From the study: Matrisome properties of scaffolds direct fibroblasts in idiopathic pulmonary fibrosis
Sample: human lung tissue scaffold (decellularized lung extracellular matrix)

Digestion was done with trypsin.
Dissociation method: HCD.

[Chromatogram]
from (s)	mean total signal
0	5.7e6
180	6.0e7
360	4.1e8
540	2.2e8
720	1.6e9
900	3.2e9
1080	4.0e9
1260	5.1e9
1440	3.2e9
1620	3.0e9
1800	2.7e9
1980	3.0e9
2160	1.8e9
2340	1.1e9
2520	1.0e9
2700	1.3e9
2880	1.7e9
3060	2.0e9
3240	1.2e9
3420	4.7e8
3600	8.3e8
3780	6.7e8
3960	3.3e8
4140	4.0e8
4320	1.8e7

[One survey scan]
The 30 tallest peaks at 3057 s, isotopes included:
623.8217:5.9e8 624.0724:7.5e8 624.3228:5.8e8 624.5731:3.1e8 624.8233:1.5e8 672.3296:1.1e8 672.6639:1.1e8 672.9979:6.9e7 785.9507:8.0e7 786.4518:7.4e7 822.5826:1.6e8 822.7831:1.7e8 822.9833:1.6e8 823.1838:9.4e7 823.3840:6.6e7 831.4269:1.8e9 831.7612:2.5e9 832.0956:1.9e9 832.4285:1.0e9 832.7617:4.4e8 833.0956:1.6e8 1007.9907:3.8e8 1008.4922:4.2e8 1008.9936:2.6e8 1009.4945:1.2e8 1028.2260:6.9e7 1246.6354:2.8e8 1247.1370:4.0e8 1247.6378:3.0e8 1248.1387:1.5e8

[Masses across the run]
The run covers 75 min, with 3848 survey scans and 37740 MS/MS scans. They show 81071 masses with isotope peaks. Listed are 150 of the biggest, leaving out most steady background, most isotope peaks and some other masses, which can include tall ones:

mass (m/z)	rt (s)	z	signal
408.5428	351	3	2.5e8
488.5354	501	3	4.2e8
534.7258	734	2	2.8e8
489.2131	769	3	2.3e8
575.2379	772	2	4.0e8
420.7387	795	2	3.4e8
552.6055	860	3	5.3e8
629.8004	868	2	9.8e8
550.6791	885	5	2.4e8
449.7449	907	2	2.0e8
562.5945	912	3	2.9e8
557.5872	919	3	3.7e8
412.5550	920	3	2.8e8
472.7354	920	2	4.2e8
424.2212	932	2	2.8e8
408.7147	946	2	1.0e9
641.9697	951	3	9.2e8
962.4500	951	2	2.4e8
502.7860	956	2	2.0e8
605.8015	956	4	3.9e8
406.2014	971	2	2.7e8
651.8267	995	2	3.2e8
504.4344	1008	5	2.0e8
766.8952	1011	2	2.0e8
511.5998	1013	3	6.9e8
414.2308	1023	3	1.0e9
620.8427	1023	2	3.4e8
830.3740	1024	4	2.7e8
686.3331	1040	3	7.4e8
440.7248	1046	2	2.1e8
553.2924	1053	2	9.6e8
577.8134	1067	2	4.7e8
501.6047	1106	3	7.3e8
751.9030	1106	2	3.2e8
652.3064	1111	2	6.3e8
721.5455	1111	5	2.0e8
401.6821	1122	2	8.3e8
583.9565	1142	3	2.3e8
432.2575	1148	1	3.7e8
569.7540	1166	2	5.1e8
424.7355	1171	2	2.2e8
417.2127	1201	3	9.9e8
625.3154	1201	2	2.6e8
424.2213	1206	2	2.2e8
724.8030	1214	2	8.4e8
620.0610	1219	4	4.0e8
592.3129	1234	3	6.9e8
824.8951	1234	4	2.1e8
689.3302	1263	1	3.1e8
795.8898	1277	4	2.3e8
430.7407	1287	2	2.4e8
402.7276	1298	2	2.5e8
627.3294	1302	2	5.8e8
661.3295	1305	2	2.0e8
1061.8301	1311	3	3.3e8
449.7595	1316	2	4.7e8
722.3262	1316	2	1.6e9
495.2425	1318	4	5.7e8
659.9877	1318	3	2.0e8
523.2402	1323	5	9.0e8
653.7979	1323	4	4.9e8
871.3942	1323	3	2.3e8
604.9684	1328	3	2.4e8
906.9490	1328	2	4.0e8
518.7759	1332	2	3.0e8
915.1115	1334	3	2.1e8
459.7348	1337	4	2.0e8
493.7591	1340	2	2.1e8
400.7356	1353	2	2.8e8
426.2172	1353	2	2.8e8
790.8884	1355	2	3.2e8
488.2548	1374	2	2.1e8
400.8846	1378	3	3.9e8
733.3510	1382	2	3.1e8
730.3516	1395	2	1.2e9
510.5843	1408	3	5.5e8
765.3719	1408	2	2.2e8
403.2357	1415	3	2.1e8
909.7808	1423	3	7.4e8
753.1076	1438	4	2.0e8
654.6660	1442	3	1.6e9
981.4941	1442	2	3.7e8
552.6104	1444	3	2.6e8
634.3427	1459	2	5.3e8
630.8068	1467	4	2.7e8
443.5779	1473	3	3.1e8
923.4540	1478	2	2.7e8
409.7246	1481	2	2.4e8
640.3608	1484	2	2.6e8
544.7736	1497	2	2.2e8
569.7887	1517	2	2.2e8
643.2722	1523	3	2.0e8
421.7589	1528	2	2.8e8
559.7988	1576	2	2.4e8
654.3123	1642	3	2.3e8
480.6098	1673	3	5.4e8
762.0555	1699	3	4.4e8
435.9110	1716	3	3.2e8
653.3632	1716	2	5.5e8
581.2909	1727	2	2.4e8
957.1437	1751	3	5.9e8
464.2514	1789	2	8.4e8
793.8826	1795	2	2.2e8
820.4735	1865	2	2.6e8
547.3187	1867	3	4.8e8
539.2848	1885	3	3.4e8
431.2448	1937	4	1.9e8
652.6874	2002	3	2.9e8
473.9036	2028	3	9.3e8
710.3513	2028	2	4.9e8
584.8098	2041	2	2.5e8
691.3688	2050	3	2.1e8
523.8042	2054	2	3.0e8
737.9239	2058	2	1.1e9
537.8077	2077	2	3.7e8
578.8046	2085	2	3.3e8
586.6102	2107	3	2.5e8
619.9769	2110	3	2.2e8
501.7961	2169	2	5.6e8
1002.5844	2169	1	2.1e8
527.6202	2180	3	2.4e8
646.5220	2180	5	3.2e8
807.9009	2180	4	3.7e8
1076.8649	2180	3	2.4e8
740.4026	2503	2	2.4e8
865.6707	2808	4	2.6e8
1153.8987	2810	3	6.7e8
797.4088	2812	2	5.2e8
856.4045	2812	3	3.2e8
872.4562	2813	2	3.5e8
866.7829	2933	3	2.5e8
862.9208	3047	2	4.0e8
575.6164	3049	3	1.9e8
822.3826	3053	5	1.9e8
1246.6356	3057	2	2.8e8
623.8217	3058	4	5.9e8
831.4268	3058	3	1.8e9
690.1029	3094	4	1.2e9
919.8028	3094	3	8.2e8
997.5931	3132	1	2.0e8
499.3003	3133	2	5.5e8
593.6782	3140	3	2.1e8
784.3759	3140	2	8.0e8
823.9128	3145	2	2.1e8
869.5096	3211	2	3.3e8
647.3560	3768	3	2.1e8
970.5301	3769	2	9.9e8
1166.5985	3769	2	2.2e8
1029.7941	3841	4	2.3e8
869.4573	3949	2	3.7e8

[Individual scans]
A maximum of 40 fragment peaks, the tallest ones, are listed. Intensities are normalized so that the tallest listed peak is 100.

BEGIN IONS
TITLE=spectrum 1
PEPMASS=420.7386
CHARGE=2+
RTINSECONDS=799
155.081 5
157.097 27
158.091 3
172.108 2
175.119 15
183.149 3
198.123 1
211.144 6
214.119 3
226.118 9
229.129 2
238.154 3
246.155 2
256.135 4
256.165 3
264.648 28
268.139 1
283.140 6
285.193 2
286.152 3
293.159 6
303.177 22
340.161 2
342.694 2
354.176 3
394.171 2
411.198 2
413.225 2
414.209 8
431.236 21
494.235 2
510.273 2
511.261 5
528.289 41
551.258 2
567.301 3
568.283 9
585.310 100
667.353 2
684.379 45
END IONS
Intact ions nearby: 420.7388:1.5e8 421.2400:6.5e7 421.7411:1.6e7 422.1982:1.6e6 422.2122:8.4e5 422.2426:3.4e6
Annotation:
ion	m/z
y1	175.119
y2	246.155
y3	303.177
y4	431.236
y5	528.289
y5 2+	264.648
y6	585.310
y6 2+	293.159
y7	684.379
y7 2+	342.694
b2	157.097
b3	256.165
y1-NH3	158.091
y2-NH3	229.129
y3-NH3	286.152
y4-H2O	413.225
y4-NH3	414.209
y5-NH3	511.261
y5-NH3 2+	256.135
y6-NH3	568.283
y7-NH3	667.353
b3-H2O	238.154
int GP	155.081
int PQ-CO	198.123
int PQ	226.118
int GPQ	283.140
int GPQG	340.161
int PQGA	354.176
Call: GVVGPQGAR
How sure: secure, 99%

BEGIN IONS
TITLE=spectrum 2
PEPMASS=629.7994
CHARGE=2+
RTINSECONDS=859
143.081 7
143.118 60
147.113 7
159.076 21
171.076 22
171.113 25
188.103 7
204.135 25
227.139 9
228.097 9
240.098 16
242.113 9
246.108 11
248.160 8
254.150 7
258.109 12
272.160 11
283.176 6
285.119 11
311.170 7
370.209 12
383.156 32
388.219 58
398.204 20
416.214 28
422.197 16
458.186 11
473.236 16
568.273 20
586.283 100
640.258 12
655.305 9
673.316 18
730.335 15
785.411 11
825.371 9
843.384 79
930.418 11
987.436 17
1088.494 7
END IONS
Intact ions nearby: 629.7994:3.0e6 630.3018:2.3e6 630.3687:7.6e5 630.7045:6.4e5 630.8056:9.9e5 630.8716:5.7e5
Annotation:
ion	m/z
y1	147.113
y2	204.135
y5	473.236
y8	730.335
y9 2+	422.197
y10	930.418
y11	987.436
y12	1088.494
b2	171.113
b3	272.160
b5	416.214
b7	586.283
b8	673.316
b10	843.384
b3-H2O	254.150
b4-H2O	311.170
b5-H2O	398.204
b7-H2O	568.273
b8-H2O	655.305
b10-H2O	825.371
a2	143.118
a5	388.219
int P[Oxidation]G-CO	143.081
int TG	159.076
int P[Oxidation]G	171.076
int TGS-H2O	228.097
int GSP[Oxidation]-H2O	240.098
int TGS	246.108
int GSP[Oxidation]	258.109
int P[Oxidation]GPD	383.156
Call: GLTGSP[Oxidation]GSP[Oxidation]GPDGK
How sure: favoured, 75%

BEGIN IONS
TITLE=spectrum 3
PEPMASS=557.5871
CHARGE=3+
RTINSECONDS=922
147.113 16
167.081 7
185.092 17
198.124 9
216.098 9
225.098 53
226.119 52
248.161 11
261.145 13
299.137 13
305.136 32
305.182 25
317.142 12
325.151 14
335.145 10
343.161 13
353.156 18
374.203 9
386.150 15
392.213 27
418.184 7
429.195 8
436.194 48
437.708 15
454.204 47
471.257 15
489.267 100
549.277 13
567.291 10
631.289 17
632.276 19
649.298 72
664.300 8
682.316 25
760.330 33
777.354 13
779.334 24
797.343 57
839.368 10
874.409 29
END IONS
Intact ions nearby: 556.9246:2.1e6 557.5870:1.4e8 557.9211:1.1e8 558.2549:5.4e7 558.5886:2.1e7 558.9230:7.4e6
Annotation:
ion	m/z
y1	147.113
y2	248.161
y3	305.182
y4	392.213
y5	489.267
y6	649.298
y6 2+	325.151
y7	777.354
y8	874.409
y8 2+	437.708
b2	225.098
b3	353.156
b4	454.204
b5	567.291
b6	682.316
b7	797.343
y4-H2O	374.203
y5-H2O	471.257
y6-H2O	631.289
y6-NH3	632.276
y7-NH3	760.330
y8-NH3 2+	429.195
b3-H2O	335.145
b4-H2O	436.194
b5-H2O	549.277
b6-H2O	664.300
b7-H2O	779.334
int PS-H2O	167.081
int PS	185.092
int PQ-CO	198.124
int SQ	216.098
int PQ	226.119
int PSGT	343.161
int PQC[Carbamidomethyl]	386.150
Call: HSQTIDDPQC[Carbamidomethyl]PSGTK
How sure: secure, 99%

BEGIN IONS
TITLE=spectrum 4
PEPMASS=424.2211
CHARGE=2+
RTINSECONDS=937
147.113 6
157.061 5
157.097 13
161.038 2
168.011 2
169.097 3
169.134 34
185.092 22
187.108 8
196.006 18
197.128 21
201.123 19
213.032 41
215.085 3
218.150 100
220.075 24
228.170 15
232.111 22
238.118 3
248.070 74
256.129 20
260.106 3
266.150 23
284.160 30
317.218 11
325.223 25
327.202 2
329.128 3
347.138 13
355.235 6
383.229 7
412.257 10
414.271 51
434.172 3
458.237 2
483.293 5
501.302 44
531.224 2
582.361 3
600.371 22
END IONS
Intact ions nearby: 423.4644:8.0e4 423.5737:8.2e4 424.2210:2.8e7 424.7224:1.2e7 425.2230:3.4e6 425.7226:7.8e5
Annotation:
ion	m/z
y2	218.150
y3	317.218
y4	414.271
y5	501.302
y6	600.371
b2	248.070
b3	347.138
b4	434.172
b5	531.224
y2-NH3	201.123
y5-H2O	483.293
y6-H2O	582.361
b3-H2O	329.128
a2	220.075
int SP-CO	157.097
int VS-H2O	169.097
int PV-CO	169.134
int SP	185.092
int VS	187.108
int PV	197.128
int VK	228.170
int C[Carbamidomethyl]V-CO	232.111
int C[Carbamidomethyl]V	260.106
int VSP-H2O	266.150
int VSP	284.160
int PVK	325.223
int VSPV	383.229
int SPVK	412.257
Call: SC[Carbamidomethyl]VSPVKA
How sure: secure, 99%

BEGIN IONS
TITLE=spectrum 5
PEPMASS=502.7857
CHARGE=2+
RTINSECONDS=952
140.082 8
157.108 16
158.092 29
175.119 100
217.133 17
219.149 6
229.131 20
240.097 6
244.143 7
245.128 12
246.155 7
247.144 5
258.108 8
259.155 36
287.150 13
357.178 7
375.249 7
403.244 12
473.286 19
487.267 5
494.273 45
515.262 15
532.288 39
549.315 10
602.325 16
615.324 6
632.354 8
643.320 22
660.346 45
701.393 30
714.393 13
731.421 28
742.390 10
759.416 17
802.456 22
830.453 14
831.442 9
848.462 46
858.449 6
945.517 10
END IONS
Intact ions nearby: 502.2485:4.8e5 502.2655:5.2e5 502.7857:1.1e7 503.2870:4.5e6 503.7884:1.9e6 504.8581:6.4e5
Annotation:
ion	m/z
y1	175.119
y2	246.155
y4	473.286
y5	602.325
y6	701.393
y7	848.462
b3	403.244
b4	532.288
b5	660.346
b6	759.416
b7	830.453
y1-H2O	157.108
y1-NH3	158.092
y2-NH3	229.131
y7-NH3	831.442
b2-NH3	287.150
b4-NH3	515.262
b5-NH3	643.320
b6-NH3	742.390
a3	375.249
a5	632.354
a6	731.421
a7	802.456
precursor-NH3 2+	494.273
int FV-CO	219.149
int EQ-H2O	240.097
int FV	247.144
int EQ	258.108
int VEQ	357.178
Call: RFVEQVAR
How sure: secure, 99%

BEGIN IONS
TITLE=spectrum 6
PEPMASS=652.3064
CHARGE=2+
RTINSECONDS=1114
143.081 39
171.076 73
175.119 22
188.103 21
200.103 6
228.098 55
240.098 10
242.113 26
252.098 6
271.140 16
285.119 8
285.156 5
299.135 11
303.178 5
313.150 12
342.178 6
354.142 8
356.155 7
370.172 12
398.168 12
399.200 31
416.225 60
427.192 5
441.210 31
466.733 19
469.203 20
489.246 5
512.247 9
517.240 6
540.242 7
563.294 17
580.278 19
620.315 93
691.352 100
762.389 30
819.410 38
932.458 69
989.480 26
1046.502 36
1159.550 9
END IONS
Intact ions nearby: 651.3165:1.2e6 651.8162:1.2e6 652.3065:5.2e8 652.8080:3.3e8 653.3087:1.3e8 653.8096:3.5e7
Annotation:
ion	m/z
y1	175.119
y3	303.178
y4	416.225
y5	563.294
y6	620.315
y7	691.352
y8	762.389
y9	819.410
y10	932.458
y10 2+	466.733
y11	989.480
y12	1046.502
y13	1159.550
y13 2+	580.278
y4-NH3	399.200
b3-H2O	240.098
b5-H2O	354.142
int AA	143.081
int P[Oxidation]G	171.076
int GAA	200.103
int P[Oxidation]GG	228.098
int P[Oxidation]GA	242.113
int GGP[Oxidation]G	285.119
int GP[Oxidation]GA	299.135
int P[Oxidation]GAA	313.150
int P[Oxidation]GAAG	370.172
int P[Oxidation]GGP[Oxidation]G	398.168
int P[Oxidation]GGP[Oxidation]GA	469.203
int P[Oxidation]GAAGF	517.240
Call: GSP[Oxidation]GGP[Oxidation]GAAGFP[Oxidation]GAR
How sure: favoured, 75%

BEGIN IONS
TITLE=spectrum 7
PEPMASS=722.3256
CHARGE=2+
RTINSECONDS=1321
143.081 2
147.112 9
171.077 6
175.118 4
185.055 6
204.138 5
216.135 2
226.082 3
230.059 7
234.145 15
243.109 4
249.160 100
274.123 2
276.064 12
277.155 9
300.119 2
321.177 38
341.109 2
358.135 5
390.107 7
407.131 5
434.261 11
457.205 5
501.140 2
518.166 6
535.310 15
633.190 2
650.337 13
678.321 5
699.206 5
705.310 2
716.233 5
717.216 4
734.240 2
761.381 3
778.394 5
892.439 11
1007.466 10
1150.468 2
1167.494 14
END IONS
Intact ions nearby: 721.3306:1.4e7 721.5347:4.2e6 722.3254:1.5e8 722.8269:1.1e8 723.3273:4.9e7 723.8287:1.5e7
Annotation:
ion	m/z
y1	147.112
y2	234.145
y3	321.177
y4	434.261
y5	535.310
y6	650.337
y7	778.394
y8	892.439
y9	1007.466
y10	1167.494
b2	277.155
y2-H2O	216.135
y10-NH3	1150.468
a2	249.160
int NQ	243.109
int IC[Carbamidomethyl]	274.123
int C[Carbamidomethyl]D	276.064
int DNQ	358.135
int C[Carbamidomethyl]DN	390.107
int C[Carbamidomethyl]DNQ	518.166
Call: YIC[Carbamidomethyl]DNQDTISSK
How sure: secure, 99%

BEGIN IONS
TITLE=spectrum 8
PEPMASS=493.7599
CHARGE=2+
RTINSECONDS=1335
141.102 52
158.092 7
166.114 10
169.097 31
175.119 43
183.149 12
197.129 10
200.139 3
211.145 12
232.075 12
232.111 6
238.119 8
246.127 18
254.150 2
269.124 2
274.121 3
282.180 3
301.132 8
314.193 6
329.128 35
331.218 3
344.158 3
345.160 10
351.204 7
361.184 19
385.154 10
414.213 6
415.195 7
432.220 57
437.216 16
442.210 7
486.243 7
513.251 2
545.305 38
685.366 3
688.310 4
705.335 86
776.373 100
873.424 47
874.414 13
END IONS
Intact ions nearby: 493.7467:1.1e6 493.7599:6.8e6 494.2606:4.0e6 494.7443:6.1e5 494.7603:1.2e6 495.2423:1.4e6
Annotation:
ion	m/z
y1	175.119
y3	361.184
y4	432.220
y5	545.305
y6	705.335
y7	776.373
y8	873.424
y8 2+	437.216
b2	211.145
b3	282.180
b4	442.210
y1-NH3	158.092
y3-NH3	344.158
y4-H2O	414.213
y4-NH3	415.195
y6-NH3	688.310
a2	183.149
int PA-CO	141.102
int PA	169.097
int AC[Carbamidomethyl]	232.075
int C[Carbamidomethyl]I-CO	246.127
int C[Carbamidomethyl]I	274.121
int PAC[Carbamidomethyl]	329.128
int AC[Carbamidomethyl]I	345.160
int PAC[Carbamidomethyl]IA	513.251
Call: IPAC[Carbamidomethyl]IAGER
How sure: secure, 99%

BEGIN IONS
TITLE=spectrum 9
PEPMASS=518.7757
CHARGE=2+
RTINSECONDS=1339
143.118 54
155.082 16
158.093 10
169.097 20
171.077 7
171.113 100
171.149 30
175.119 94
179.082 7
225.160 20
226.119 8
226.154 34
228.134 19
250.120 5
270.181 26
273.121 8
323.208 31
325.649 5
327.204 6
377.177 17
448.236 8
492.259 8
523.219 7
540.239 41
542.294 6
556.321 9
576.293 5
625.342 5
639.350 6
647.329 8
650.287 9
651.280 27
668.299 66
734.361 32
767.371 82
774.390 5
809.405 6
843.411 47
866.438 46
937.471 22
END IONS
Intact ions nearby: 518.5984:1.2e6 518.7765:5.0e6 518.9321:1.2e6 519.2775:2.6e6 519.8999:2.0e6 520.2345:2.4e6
Annotation:
ion	m/z
y1	175.119
y3	377.177
y4	540.239
y5	668.299
y6	767.371
y7	866.438
y8	937.471
b2	171.113
b3	270.181
y1-NH3	158.093
y2-NH3	273.121
y4-NH3	523.219
y5-H2O	650.287
y5-NH3	651.280
y5-H2O 2+	325.649
a2	143.118
int VQ	228.134
int VVQ	327.204
Call: VAVVQYSDR
How sure: secure, 99%

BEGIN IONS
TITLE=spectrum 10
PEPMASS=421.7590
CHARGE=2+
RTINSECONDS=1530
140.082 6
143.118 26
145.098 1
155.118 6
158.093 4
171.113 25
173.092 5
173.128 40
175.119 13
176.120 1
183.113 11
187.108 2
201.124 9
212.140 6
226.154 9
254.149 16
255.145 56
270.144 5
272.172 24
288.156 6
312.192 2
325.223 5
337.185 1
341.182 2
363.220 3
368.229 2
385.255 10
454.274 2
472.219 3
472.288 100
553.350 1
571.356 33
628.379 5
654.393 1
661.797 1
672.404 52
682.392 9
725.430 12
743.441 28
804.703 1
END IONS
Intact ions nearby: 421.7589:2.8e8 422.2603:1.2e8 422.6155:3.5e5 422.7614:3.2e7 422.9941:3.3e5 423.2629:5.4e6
Annotation:
ion	m/z
y1	175.119
y2	272.172
y3	385.255
y4	472.288
y6	672.404
y7	743.441
b2	171.113
y1-NH3	158.093
y2-NH3	255.145
y3-NH3	368.229
y4-H2O	454.274
y5-H2O	553.350
y6-H2O	654.393
y7-H2O	725.430
y7-H2O 2+	363.220
b3-H2O	254.149
a2	143.118
int AT-CO	145.098
int AT	173.092
int TV-CO	173.128
int TV-H2O	183.113
int VS	187.108
int TV	201.124
int TVS-H2O	270.144
int TVS	288.156
Call: VATVSLPR
How sure: secure, 99%

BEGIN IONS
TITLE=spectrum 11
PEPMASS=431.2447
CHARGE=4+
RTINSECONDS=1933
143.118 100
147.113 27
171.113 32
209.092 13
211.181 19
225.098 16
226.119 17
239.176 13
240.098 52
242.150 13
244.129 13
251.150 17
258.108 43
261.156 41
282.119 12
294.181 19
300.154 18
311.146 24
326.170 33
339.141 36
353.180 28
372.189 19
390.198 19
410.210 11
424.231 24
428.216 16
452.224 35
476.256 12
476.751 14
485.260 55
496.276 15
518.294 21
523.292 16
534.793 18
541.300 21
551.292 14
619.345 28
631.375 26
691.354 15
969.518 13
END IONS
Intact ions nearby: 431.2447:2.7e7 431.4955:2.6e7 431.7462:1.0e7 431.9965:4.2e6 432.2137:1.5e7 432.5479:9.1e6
Annotation:
ion	m/z
y1	147.113
y2	261.156
y3	390.198
y4	518.294
y5	631.375
y9	969.518
y9 2+	485.260
y10 2+	534.793
b2	171.113
b3	300.154
b4	428.216
b5	541.300
y2-NH3	244.129
y3-H2O	372.189
y9-H2O 2+	476.256
y9-NH3 2+	476.751
b5-H2O	523.292
a2	143.118
int SH	225.098
int EQ-H2O	240.098
int QL	242.150
int HL	251.150
int EQ	258.108
int GSH	282.119
int GGSH	339.141
Call: GLEQLLVGGSHLKENK
How sure: secure, 99%

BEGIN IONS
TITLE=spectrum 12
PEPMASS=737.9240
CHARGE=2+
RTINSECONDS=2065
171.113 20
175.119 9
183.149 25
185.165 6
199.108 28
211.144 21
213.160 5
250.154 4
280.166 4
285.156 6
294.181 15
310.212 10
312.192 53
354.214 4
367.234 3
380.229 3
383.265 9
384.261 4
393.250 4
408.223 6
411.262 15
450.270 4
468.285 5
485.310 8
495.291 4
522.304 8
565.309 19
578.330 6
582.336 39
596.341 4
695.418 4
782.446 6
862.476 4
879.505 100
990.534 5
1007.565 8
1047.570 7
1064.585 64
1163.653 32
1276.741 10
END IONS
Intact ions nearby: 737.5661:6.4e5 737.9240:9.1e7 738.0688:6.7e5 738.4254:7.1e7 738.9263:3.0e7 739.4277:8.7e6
Annotation:
ion	m/z
y1	175.119
y6	582.336
y7	695.418
y8	782.446
y9	879.505
y10	1007.565
y11	1064.585
y12	1163.653
y13	1276.741
b2	199.108
b3	312.192
b4	411.262
b5	468.285
b6	596.341
y3-NH3	354.214
y6-NH3	565.309
y9-NH3	862.476
y10-NH3	990.534
b3-H2O	294.181
b4-H2O	393.250
b5-H2O	450.270
b6-H2O	578.330
a2	171.113
a4	383.265
int PI-CO	183.149
int IV-CO	185.165
int PI	211.144
int IV	213.160
int VGQ	285.156
int PIV	310.212
int PIVG	367.234
int PGGPV	408.223
int PIVGQ	495.291
Call: TPIVGQPSIPGGPVR
How sure: secure, 99%

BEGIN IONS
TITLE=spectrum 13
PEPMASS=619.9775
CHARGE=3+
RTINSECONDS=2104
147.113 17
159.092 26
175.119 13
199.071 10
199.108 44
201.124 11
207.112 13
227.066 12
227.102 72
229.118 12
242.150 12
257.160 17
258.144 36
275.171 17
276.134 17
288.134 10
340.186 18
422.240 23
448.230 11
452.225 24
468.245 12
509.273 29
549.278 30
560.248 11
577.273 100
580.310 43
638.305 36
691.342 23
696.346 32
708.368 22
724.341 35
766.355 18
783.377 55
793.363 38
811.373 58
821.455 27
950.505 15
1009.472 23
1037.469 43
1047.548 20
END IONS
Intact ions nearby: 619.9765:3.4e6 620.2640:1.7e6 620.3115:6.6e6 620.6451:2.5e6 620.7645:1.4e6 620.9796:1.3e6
Annotation:
ion	m/z
y1	147.113
y2	275.171
y3	422.240
y4	509.273
y5	580.310
y6	708.368
y7	821.455
y9	1047.548
b4	448.230
b5	577.273
b6	724.341
b7	811.373
b9	1037.469
y2-H2O	257.160
y2-NH3	258.144
y6-NH3	691.342
b5-NH3	560.248
b7-H2O	793.363
b14-H2O 2+	783.377
a5	549.278
a6	696.346
a9	1009.472
int PE-CO	199.108
int PE	227.102
int LQ	242.150
int FQ	276.134
int PEL	340.186
int PELQ	468.245
Call: RFGSEFSPELQASFQK
How sure: secure, 99%

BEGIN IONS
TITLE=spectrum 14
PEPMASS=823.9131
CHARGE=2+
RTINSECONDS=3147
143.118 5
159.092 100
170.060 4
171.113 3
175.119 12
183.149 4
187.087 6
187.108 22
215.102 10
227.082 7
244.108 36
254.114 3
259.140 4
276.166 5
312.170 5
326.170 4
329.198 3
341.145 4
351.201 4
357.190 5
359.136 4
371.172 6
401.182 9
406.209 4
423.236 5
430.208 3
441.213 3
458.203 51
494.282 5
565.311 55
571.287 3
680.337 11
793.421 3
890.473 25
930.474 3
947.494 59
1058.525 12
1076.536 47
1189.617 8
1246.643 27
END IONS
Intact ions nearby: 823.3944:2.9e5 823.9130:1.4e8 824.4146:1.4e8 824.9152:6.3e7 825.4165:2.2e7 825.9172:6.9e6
Annotation:
ion	m/z
y1	175.119
y2	276.166
y3	423.236
y5	565.311
y6	680.337
y7	793.421
y8	890.473
y9	947.494
y10	1076.536
y11	1189.617
y12	1246.643
b2	215.102
b3	401.182
b4	458.203
b5	571.287
y2-NH3	259.140
y3-NH3	406.209
y9-NH3	930.474
y10-H2O	1058.525
a2	187.108
a4	430.208
int GI-CO	143.118
int GI	171.113
int WG	244.108
int PID	326.170
int WGI	357.190
W immonium	159.092
Call: DVWGIEGPIDAAFTR
How sure: secure, 99%

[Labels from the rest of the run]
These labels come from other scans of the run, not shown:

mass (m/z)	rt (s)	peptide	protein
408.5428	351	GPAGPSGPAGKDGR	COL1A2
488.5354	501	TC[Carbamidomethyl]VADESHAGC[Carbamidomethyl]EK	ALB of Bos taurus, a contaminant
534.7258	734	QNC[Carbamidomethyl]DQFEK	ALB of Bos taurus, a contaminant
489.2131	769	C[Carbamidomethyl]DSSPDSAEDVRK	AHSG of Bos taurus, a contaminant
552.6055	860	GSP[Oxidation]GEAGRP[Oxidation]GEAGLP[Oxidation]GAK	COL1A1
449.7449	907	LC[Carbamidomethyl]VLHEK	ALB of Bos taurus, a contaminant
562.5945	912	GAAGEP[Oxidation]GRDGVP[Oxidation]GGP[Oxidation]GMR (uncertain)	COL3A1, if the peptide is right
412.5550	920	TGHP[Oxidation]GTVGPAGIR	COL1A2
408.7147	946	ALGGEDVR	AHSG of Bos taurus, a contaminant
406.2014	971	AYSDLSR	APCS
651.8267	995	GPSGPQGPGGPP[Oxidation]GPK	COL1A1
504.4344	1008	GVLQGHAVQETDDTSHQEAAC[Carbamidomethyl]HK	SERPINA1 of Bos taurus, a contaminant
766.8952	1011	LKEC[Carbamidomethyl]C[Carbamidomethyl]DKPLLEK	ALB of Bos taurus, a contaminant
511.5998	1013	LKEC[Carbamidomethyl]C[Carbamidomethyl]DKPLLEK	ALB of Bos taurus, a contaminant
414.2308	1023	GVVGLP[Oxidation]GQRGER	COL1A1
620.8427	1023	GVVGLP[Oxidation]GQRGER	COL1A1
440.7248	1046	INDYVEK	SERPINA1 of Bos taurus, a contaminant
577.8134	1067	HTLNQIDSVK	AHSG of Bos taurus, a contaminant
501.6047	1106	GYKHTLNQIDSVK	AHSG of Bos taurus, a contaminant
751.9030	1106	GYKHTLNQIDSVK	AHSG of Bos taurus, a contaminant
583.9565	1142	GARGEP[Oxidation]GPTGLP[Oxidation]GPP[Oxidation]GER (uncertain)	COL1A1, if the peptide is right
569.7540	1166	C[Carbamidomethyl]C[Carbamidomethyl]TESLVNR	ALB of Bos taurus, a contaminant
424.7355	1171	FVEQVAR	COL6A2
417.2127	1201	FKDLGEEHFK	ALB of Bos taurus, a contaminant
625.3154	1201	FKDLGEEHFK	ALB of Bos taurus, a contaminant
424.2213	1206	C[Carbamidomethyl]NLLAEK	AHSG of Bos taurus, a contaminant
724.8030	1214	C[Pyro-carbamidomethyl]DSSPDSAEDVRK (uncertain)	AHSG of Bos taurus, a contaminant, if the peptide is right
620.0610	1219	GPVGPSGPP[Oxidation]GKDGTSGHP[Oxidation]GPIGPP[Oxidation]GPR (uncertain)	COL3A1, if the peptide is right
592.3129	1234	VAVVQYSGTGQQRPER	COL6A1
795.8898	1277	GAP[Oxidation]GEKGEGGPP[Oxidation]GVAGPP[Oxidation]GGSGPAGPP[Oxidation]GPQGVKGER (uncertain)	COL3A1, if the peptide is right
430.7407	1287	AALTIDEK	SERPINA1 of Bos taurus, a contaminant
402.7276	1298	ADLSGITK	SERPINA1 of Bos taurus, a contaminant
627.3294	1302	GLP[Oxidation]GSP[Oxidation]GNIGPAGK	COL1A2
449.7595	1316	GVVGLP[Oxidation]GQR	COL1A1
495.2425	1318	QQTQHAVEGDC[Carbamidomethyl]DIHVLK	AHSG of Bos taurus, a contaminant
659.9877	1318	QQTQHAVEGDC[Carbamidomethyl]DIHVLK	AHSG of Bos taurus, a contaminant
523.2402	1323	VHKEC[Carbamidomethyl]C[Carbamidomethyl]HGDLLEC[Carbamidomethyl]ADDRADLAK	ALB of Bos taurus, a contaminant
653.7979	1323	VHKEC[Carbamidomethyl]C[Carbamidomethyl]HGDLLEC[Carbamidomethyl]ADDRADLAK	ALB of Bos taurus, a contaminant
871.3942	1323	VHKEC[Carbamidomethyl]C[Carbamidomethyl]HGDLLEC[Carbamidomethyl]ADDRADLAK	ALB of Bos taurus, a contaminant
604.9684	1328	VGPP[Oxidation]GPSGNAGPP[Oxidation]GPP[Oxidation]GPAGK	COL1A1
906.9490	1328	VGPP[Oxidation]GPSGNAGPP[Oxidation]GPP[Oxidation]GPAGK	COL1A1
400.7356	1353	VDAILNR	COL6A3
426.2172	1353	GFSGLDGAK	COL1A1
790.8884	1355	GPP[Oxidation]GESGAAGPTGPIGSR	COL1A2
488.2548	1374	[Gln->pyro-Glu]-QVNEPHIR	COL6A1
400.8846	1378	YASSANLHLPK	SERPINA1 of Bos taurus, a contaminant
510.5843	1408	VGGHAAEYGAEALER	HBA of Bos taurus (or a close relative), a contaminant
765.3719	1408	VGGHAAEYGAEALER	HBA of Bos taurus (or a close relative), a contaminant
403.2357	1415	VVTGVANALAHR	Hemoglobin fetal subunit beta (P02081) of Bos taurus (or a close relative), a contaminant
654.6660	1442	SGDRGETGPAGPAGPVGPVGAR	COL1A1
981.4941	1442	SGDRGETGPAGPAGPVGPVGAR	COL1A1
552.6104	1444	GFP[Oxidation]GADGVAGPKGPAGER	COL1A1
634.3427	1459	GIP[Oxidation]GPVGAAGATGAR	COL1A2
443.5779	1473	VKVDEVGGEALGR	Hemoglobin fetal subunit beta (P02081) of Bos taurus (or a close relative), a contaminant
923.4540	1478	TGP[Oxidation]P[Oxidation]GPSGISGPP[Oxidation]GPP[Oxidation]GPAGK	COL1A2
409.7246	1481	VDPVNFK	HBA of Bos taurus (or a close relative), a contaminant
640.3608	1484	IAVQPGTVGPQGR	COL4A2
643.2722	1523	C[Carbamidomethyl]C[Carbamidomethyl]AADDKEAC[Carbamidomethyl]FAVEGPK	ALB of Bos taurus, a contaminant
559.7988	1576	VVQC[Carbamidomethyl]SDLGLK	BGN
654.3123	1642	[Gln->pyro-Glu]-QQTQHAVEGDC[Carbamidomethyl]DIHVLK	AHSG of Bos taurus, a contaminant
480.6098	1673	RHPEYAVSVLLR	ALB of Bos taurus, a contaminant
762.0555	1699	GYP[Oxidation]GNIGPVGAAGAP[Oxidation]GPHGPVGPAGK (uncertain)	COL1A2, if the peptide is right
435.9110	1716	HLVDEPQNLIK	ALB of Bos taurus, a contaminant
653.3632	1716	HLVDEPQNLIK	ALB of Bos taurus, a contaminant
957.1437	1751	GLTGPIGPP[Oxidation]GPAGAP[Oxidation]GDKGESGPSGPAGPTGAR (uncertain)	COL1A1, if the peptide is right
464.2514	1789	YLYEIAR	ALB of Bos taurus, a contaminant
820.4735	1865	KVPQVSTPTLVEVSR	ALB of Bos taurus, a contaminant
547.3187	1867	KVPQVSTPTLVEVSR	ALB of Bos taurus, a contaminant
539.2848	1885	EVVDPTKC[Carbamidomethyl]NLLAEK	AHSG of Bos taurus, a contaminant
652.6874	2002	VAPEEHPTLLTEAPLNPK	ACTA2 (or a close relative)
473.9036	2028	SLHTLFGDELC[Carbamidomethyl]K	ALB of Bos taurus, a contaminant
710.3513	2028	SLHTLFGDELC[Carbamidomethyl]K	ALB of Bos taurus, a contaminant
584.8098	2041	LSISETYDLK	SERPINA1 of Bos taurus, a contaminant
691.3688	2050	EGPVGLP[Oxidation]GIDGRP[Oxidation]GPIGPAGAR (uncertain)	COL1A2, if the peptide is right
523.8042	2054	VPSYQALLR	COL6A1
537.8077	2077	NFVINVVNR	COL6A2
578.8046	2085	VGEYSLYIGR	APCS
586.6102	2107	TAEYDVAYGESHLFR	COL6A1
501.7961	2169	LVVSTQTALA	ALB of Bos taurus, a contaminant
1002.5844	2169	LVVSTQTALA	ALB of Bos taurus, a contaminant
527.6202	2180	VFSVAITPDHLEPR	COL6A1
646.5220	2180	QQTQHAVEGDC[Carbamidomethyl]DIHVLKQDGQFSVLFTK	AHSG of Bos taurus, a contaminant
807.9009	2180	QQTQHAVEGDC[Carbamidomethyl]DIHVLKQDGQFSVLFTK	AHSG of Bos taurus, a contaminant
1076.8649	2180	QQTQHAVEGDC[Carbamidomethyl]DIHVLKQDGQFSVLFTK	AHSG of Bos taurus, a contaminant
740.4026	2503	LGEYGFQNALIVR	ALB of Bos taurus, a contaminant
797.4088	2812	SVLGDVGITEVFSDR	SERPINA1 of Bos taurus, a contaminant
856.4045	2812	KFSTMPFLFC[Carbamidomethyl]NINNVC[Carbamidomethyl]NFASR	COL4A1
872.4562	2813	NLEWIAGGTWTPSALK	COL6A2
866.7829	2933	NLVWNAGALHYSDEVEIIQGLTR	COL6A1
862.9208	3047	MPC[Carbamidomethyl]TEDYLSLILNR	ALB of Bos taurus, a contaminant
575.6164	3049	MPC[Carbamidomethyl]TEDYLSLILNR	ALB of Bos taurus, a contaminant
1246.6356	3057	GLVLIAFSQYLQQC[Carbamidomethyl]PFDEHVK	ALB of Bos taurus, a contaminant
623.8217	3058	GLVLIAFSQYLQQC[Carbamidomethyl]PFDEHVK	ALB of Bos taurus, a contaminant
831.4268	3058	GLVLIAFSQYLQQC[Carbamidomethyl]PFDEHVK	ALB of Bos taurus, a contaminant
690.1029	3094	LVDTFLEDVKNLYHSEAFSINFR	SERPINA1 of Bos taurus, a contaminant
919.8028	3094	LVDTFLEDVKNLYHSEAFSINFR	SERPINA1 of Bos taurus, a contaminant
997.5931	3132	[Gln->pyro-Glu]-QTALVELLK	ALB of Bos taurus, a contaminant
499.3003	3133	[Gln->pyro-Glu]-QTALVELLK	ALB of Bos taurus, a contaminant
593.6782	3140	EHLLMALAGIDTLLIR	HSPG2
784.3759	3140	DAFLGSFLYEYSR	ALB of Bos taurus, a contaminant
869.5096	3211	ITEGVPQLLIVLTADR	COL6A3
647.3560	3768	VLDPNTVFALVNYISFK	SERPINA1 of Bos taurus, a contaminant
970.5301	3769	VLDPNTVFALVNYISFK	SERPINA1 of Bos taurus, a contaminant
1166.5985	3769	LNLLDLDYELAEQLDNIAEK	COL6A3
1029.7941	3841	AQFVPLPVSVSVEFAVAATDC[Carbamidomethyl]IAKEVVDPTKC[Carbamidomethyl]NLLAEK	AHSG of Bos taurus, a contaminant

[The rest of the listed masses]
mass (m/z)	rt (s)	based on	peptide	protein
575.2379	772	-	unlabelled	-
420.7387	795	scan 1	GVVGPQGAR	COL1A2
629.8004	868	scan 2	GLTGSP[Oxidation]GSP[Oxidation]GPDGK (uncertain)	COL1A1, if the peptide is right
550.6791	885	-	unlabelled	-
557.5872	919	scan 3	HSQTIDDPQC[Carbamidomethyl]PSGTK	COL4A1
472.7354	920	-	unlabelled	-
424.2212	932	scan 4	SC[Carbamidomethyl]VSPVKA	SLPI
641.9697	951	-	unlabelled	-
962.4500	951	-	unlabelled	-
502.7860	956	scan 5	RFVEQVAR	COL6A2
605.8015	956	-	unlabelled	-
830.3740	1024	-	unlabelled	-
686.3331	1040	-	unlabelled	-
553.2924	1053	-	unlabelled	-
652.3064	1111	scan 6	GSP[Oxidation]GGP[Oxidation]GAAGFP[Oxidation]GAR (uncertain)	COL3A1, if the peptide is right
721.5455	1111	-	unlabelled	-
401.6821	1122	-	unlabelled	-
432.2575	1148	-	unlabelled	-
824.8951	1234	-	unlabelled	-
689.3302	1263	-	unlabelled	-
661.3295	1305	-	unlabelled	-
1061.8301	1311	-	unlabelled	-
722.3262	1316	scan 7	YIC[Carbamidomethyl]DNQDTISSK	ALB of Bos taurus, a contaminant
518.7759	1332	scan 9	VAVVQYSDR	COL6A3
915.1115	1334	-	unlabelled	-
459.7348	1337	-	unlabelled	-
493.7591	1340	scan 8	IPAC[Carbamidomethyl]IAGER	DEFA3 (or a close relative)
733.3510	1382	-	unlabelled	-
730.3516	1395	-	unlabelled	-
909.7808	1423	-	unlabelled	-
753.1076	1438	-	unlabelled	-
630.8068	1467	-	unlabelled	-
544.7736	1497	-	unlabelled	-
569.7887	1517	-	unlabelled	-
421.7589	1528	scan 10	VATVSLPR	Trypsin (P00761) of Sus scrofa, a contaminant
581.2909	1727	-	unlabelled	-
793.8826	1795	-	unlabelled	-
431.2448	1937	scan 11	GLEQLLVGGSHLKENK	COL6A1
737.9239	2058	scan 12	TPIVGQPSIPGGPVR	AHSG of Bos taurus, a contaminant
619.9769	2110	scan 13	RFGSEFSPELQASFQK	Hemoglobin fetal subunit beta (P02081) of Bos taurus (or a close relative), a contaminant
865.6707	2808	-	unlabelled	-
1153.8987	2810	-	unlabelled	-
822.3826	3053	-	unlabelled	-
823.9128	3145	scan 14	DVWGIEGPIDAAFTR	VTN
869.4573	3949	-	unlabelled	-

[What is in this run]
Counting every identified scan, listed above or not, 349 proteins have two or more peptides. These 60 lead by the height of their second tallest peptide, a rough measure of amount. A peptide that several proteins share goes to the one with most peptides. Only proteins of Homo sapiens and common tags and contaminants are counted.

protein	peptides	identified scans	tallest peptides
Albumin (ALB, P02769, Bos taurus), a common contaminant	91	467	1.8e9 1.6e9 1.6e9
Alpha-2-HS-glycoprotein (AHSG, P12763, Bos taurus), a common contaminant	28	269	1.1e9 1.0e9 8.4e8
Collagen alpha-1(I) chain (COL1A1, P02452)	58	203	1.6e9 1.0e9 9.8e8
Alpha-1-antiproteinase (SERPINA1, P34955, Bos taurus), a common contaminant	34	143	1.2e9 9.9e8 5.2e8
Collagen alpha-2(I) chain (COL1A2, P08123)	42	98	5.9e8 5.8e8 5.3e8
Collagen alpha-1(III) chain (COL3A1, P02461)	36	89	6.3e8 4.0e8 2.9e8
Collagen alpha-1(IV) chain (COL4A1, P02462)	17	66	3.7e8 3.7e8 3.2e8
Collagen alpha-2(VI) chain (COL6A2, P12110)	47	150	3.7e8 3.5e8 2.2e8
Collagen alpha-3(VI) chain (COL6A3, P12111)	178	569	1.3e9 3.3e8 3.0e8
Hemoglobin fetal subunit beta (P02081, Bos taurus), a common contaminant	24	95	4.1e8 3.1e8 2.2e8
Collagen alpha-1(VI) chain (COL6A1, P12109)	65	273	6.9e8 3.0e8 2.5e8
Actin, aortic smooth muscle (ACTA2, P62736) (or a close relative)	38	116	3.3e8 2.9e8 1.9e8
Serum amyloid P-component (APCS, P02743)	15	33	3.3e8 2.7e8 1.8e8
Hemoglobin subunit alpha (HBA, P01966, Bos taurus), a common contaminant	13	39	5.5e8 2.4e8 1.9e8
Neutrophil defensin 3 (DEFA3, P59666) (or a close relative)	4	6	5.0e8 2.1e8 6.2e7
Antileukoproteinase (SLPI, P03973)	14	41	2.8e8 1.5e8 1.2e8
Histone H3.3 (H3-3A, P84243)	10	20	2.1e8 1.5e8 1.2e8
Trypsin (P00761, Sus scrofa), a common contaminant	6	19	2.8e8 1.5e8 4.5e7
Basement membrane-specific heparan sulfate proteoglycan core protein (HSPG2, P98160)	150	291	2.1e8 1.3e8 1.2e8
Fibrillin-1 (FBN1, P35555)	86	164	1.6e8 1.3e8 1.2e8
Collagen alpha-2(IV) chain (COL4A2, P08572)	24	98	2.6e8 1.3e8 8.7e7
Prolargin (PRELP, P51888)	18	59	1.4e8 1.2e8 8.4e7
Vitronectin (VTN, P04004)	22	54	2.1e8 1.1e8 1.1e8
Myosin-11 (MYH11, P35749)	168	282	1.6e8 1.0e8 9.0e7
Histone H4 (H4C1, P62805)	16	32	1.3e8 1.0e8 6.0e7
Biglycan (BGN, P21810)	32	108	2.4e8 9.8e7 9.0e7
Vimentin (VIM, P08670)	58	105	9.8e7 9.7e7 8.9e7
Serotransferrin (TF, Q29443, Bos taurus), a common contaminant	59	102	1.1e8 9.1e7 8.1e7
Mimecan (OGN, P20774)	20	34	1.2e8 8.3e7 2.6e7
Metalloproteinase inhibitor 3 (TIMP3, P35625)	25	48	1.3e8 7.0e7 6.9e7
Clusterin (CLU, P10909)	25	53	7.7e7 6.4e7 5.5e7
Lumican (LUM, P51884)	17	40	1.2e8 6.3e7 5.4e7
EMILIN-1 (EMILIN1, Q9Y6C2)	40	53	6.3e7 6.2e7 4.9e7
Collagen alpha-6(VI) chain (COL6A6, A6NMZ7)	63	102	6.0e7 6.0e7 5.1e7
Protein-glutamine gamma-glutamyltransferase 2 (TGM2, P21980)	34	66	7.8e7 6.0e7 5.9e7
Laminin subunit beta-2 (LAMB2, P55268)	83	131	6.6e7 5.7e7 5.1e7
Laminin subunit alpha-5 (LAMA5, O15230)	96	136	5.6e7 5.5e7 4.0e7
Elastin (ELN, P15502)	14	33	1.4e8 5.5e7 3.3e7
Fibronectin (FN1, P02751)	55	78	6.1e7 5.4e7 4.5e7
Apolipoprotein A-I (APOA1, P15497, Bos taurus), a common contaminant	31	52	6.2e7 5.3e7 3.7e7
Vitamin D-binding protein (GC, Q3MHN5, Bos taurus), a common contaminant	22	32	5.4e7 5.3e7 3.6e7
Periostin (POSTN, Q15063)	54	105	5.8e7 5.0e7 5.0e7
Laminin subunit gamma-1 (LAMC1, P11047)	56	95	6.3e7 5.0e7 4.4e7
Nephronectin (NPNT, Q6UXI9)	18	25	5.1e7 4.9e7 2.2e7
Myosin light polypeptide 6 (MYL6, P60660)	10	15	5.3e7 4.8e7 1.9e7
Albumin (ALB, P02768)	43	61	5.4e7 4.5e7 4.2e7
Actin, cytoplasmic 2 (ACTG1, P63261)	16	41	1.1e8 4.4e7 2.5e7
Alpha-2-macroglobulin (A2M, Q7SIH1, Bos taurus), a common contaminant	62	91	9.6e7 4.2e7 3.9e7
Collagen alpha-2(V) chain (COL5A2, P05997)	9	11	5.7e7 4.0e7 2.1e7
Fibrinogen beta chain (FGB, P02675)	31	47	3.9e7 3.9e7 3.9e7
Caveolin-1 (CAV1, Q03135)	11	15	4.9e7 3.9e7 2.3e7
Nidogen-1 (NID1, P14543)	37	52	5.1e7 3.7e7 2.0e7
Myosin-10 (MYH10, P35580)	100	131	3.9e7 3.5e7 3.0e7
Histone H2B type 1-D (H2BC5, P58876) (or a close relative)	4	6	4.3e7 3.5e7 1.0e7
Fibrinogen alpha chain (FGA, P02671)	22	31	3.7e7 3.4e7 2.0e7
Lysozyme C (LYZ, P61626)	8	10	3.5e7 3.4e7 2.6e7
Microfibril-associated glycoprotein 4 (MFAP4, P55083)	6	23	1.8e8 3.3e7 2.9e7
Alpha-fetoprotein (AFP, P02771)	5	10	6.6e7 3.3e7 1.3e7
Tubulointerstitial nephritis antigen-like (TINAGL1, Q9GZM7)	17	31	3.3e7 3.2e7 3.0e7
Myosin-9 (MYH9, P35579)	109	163	6.7e7 3.1e7 3.0e7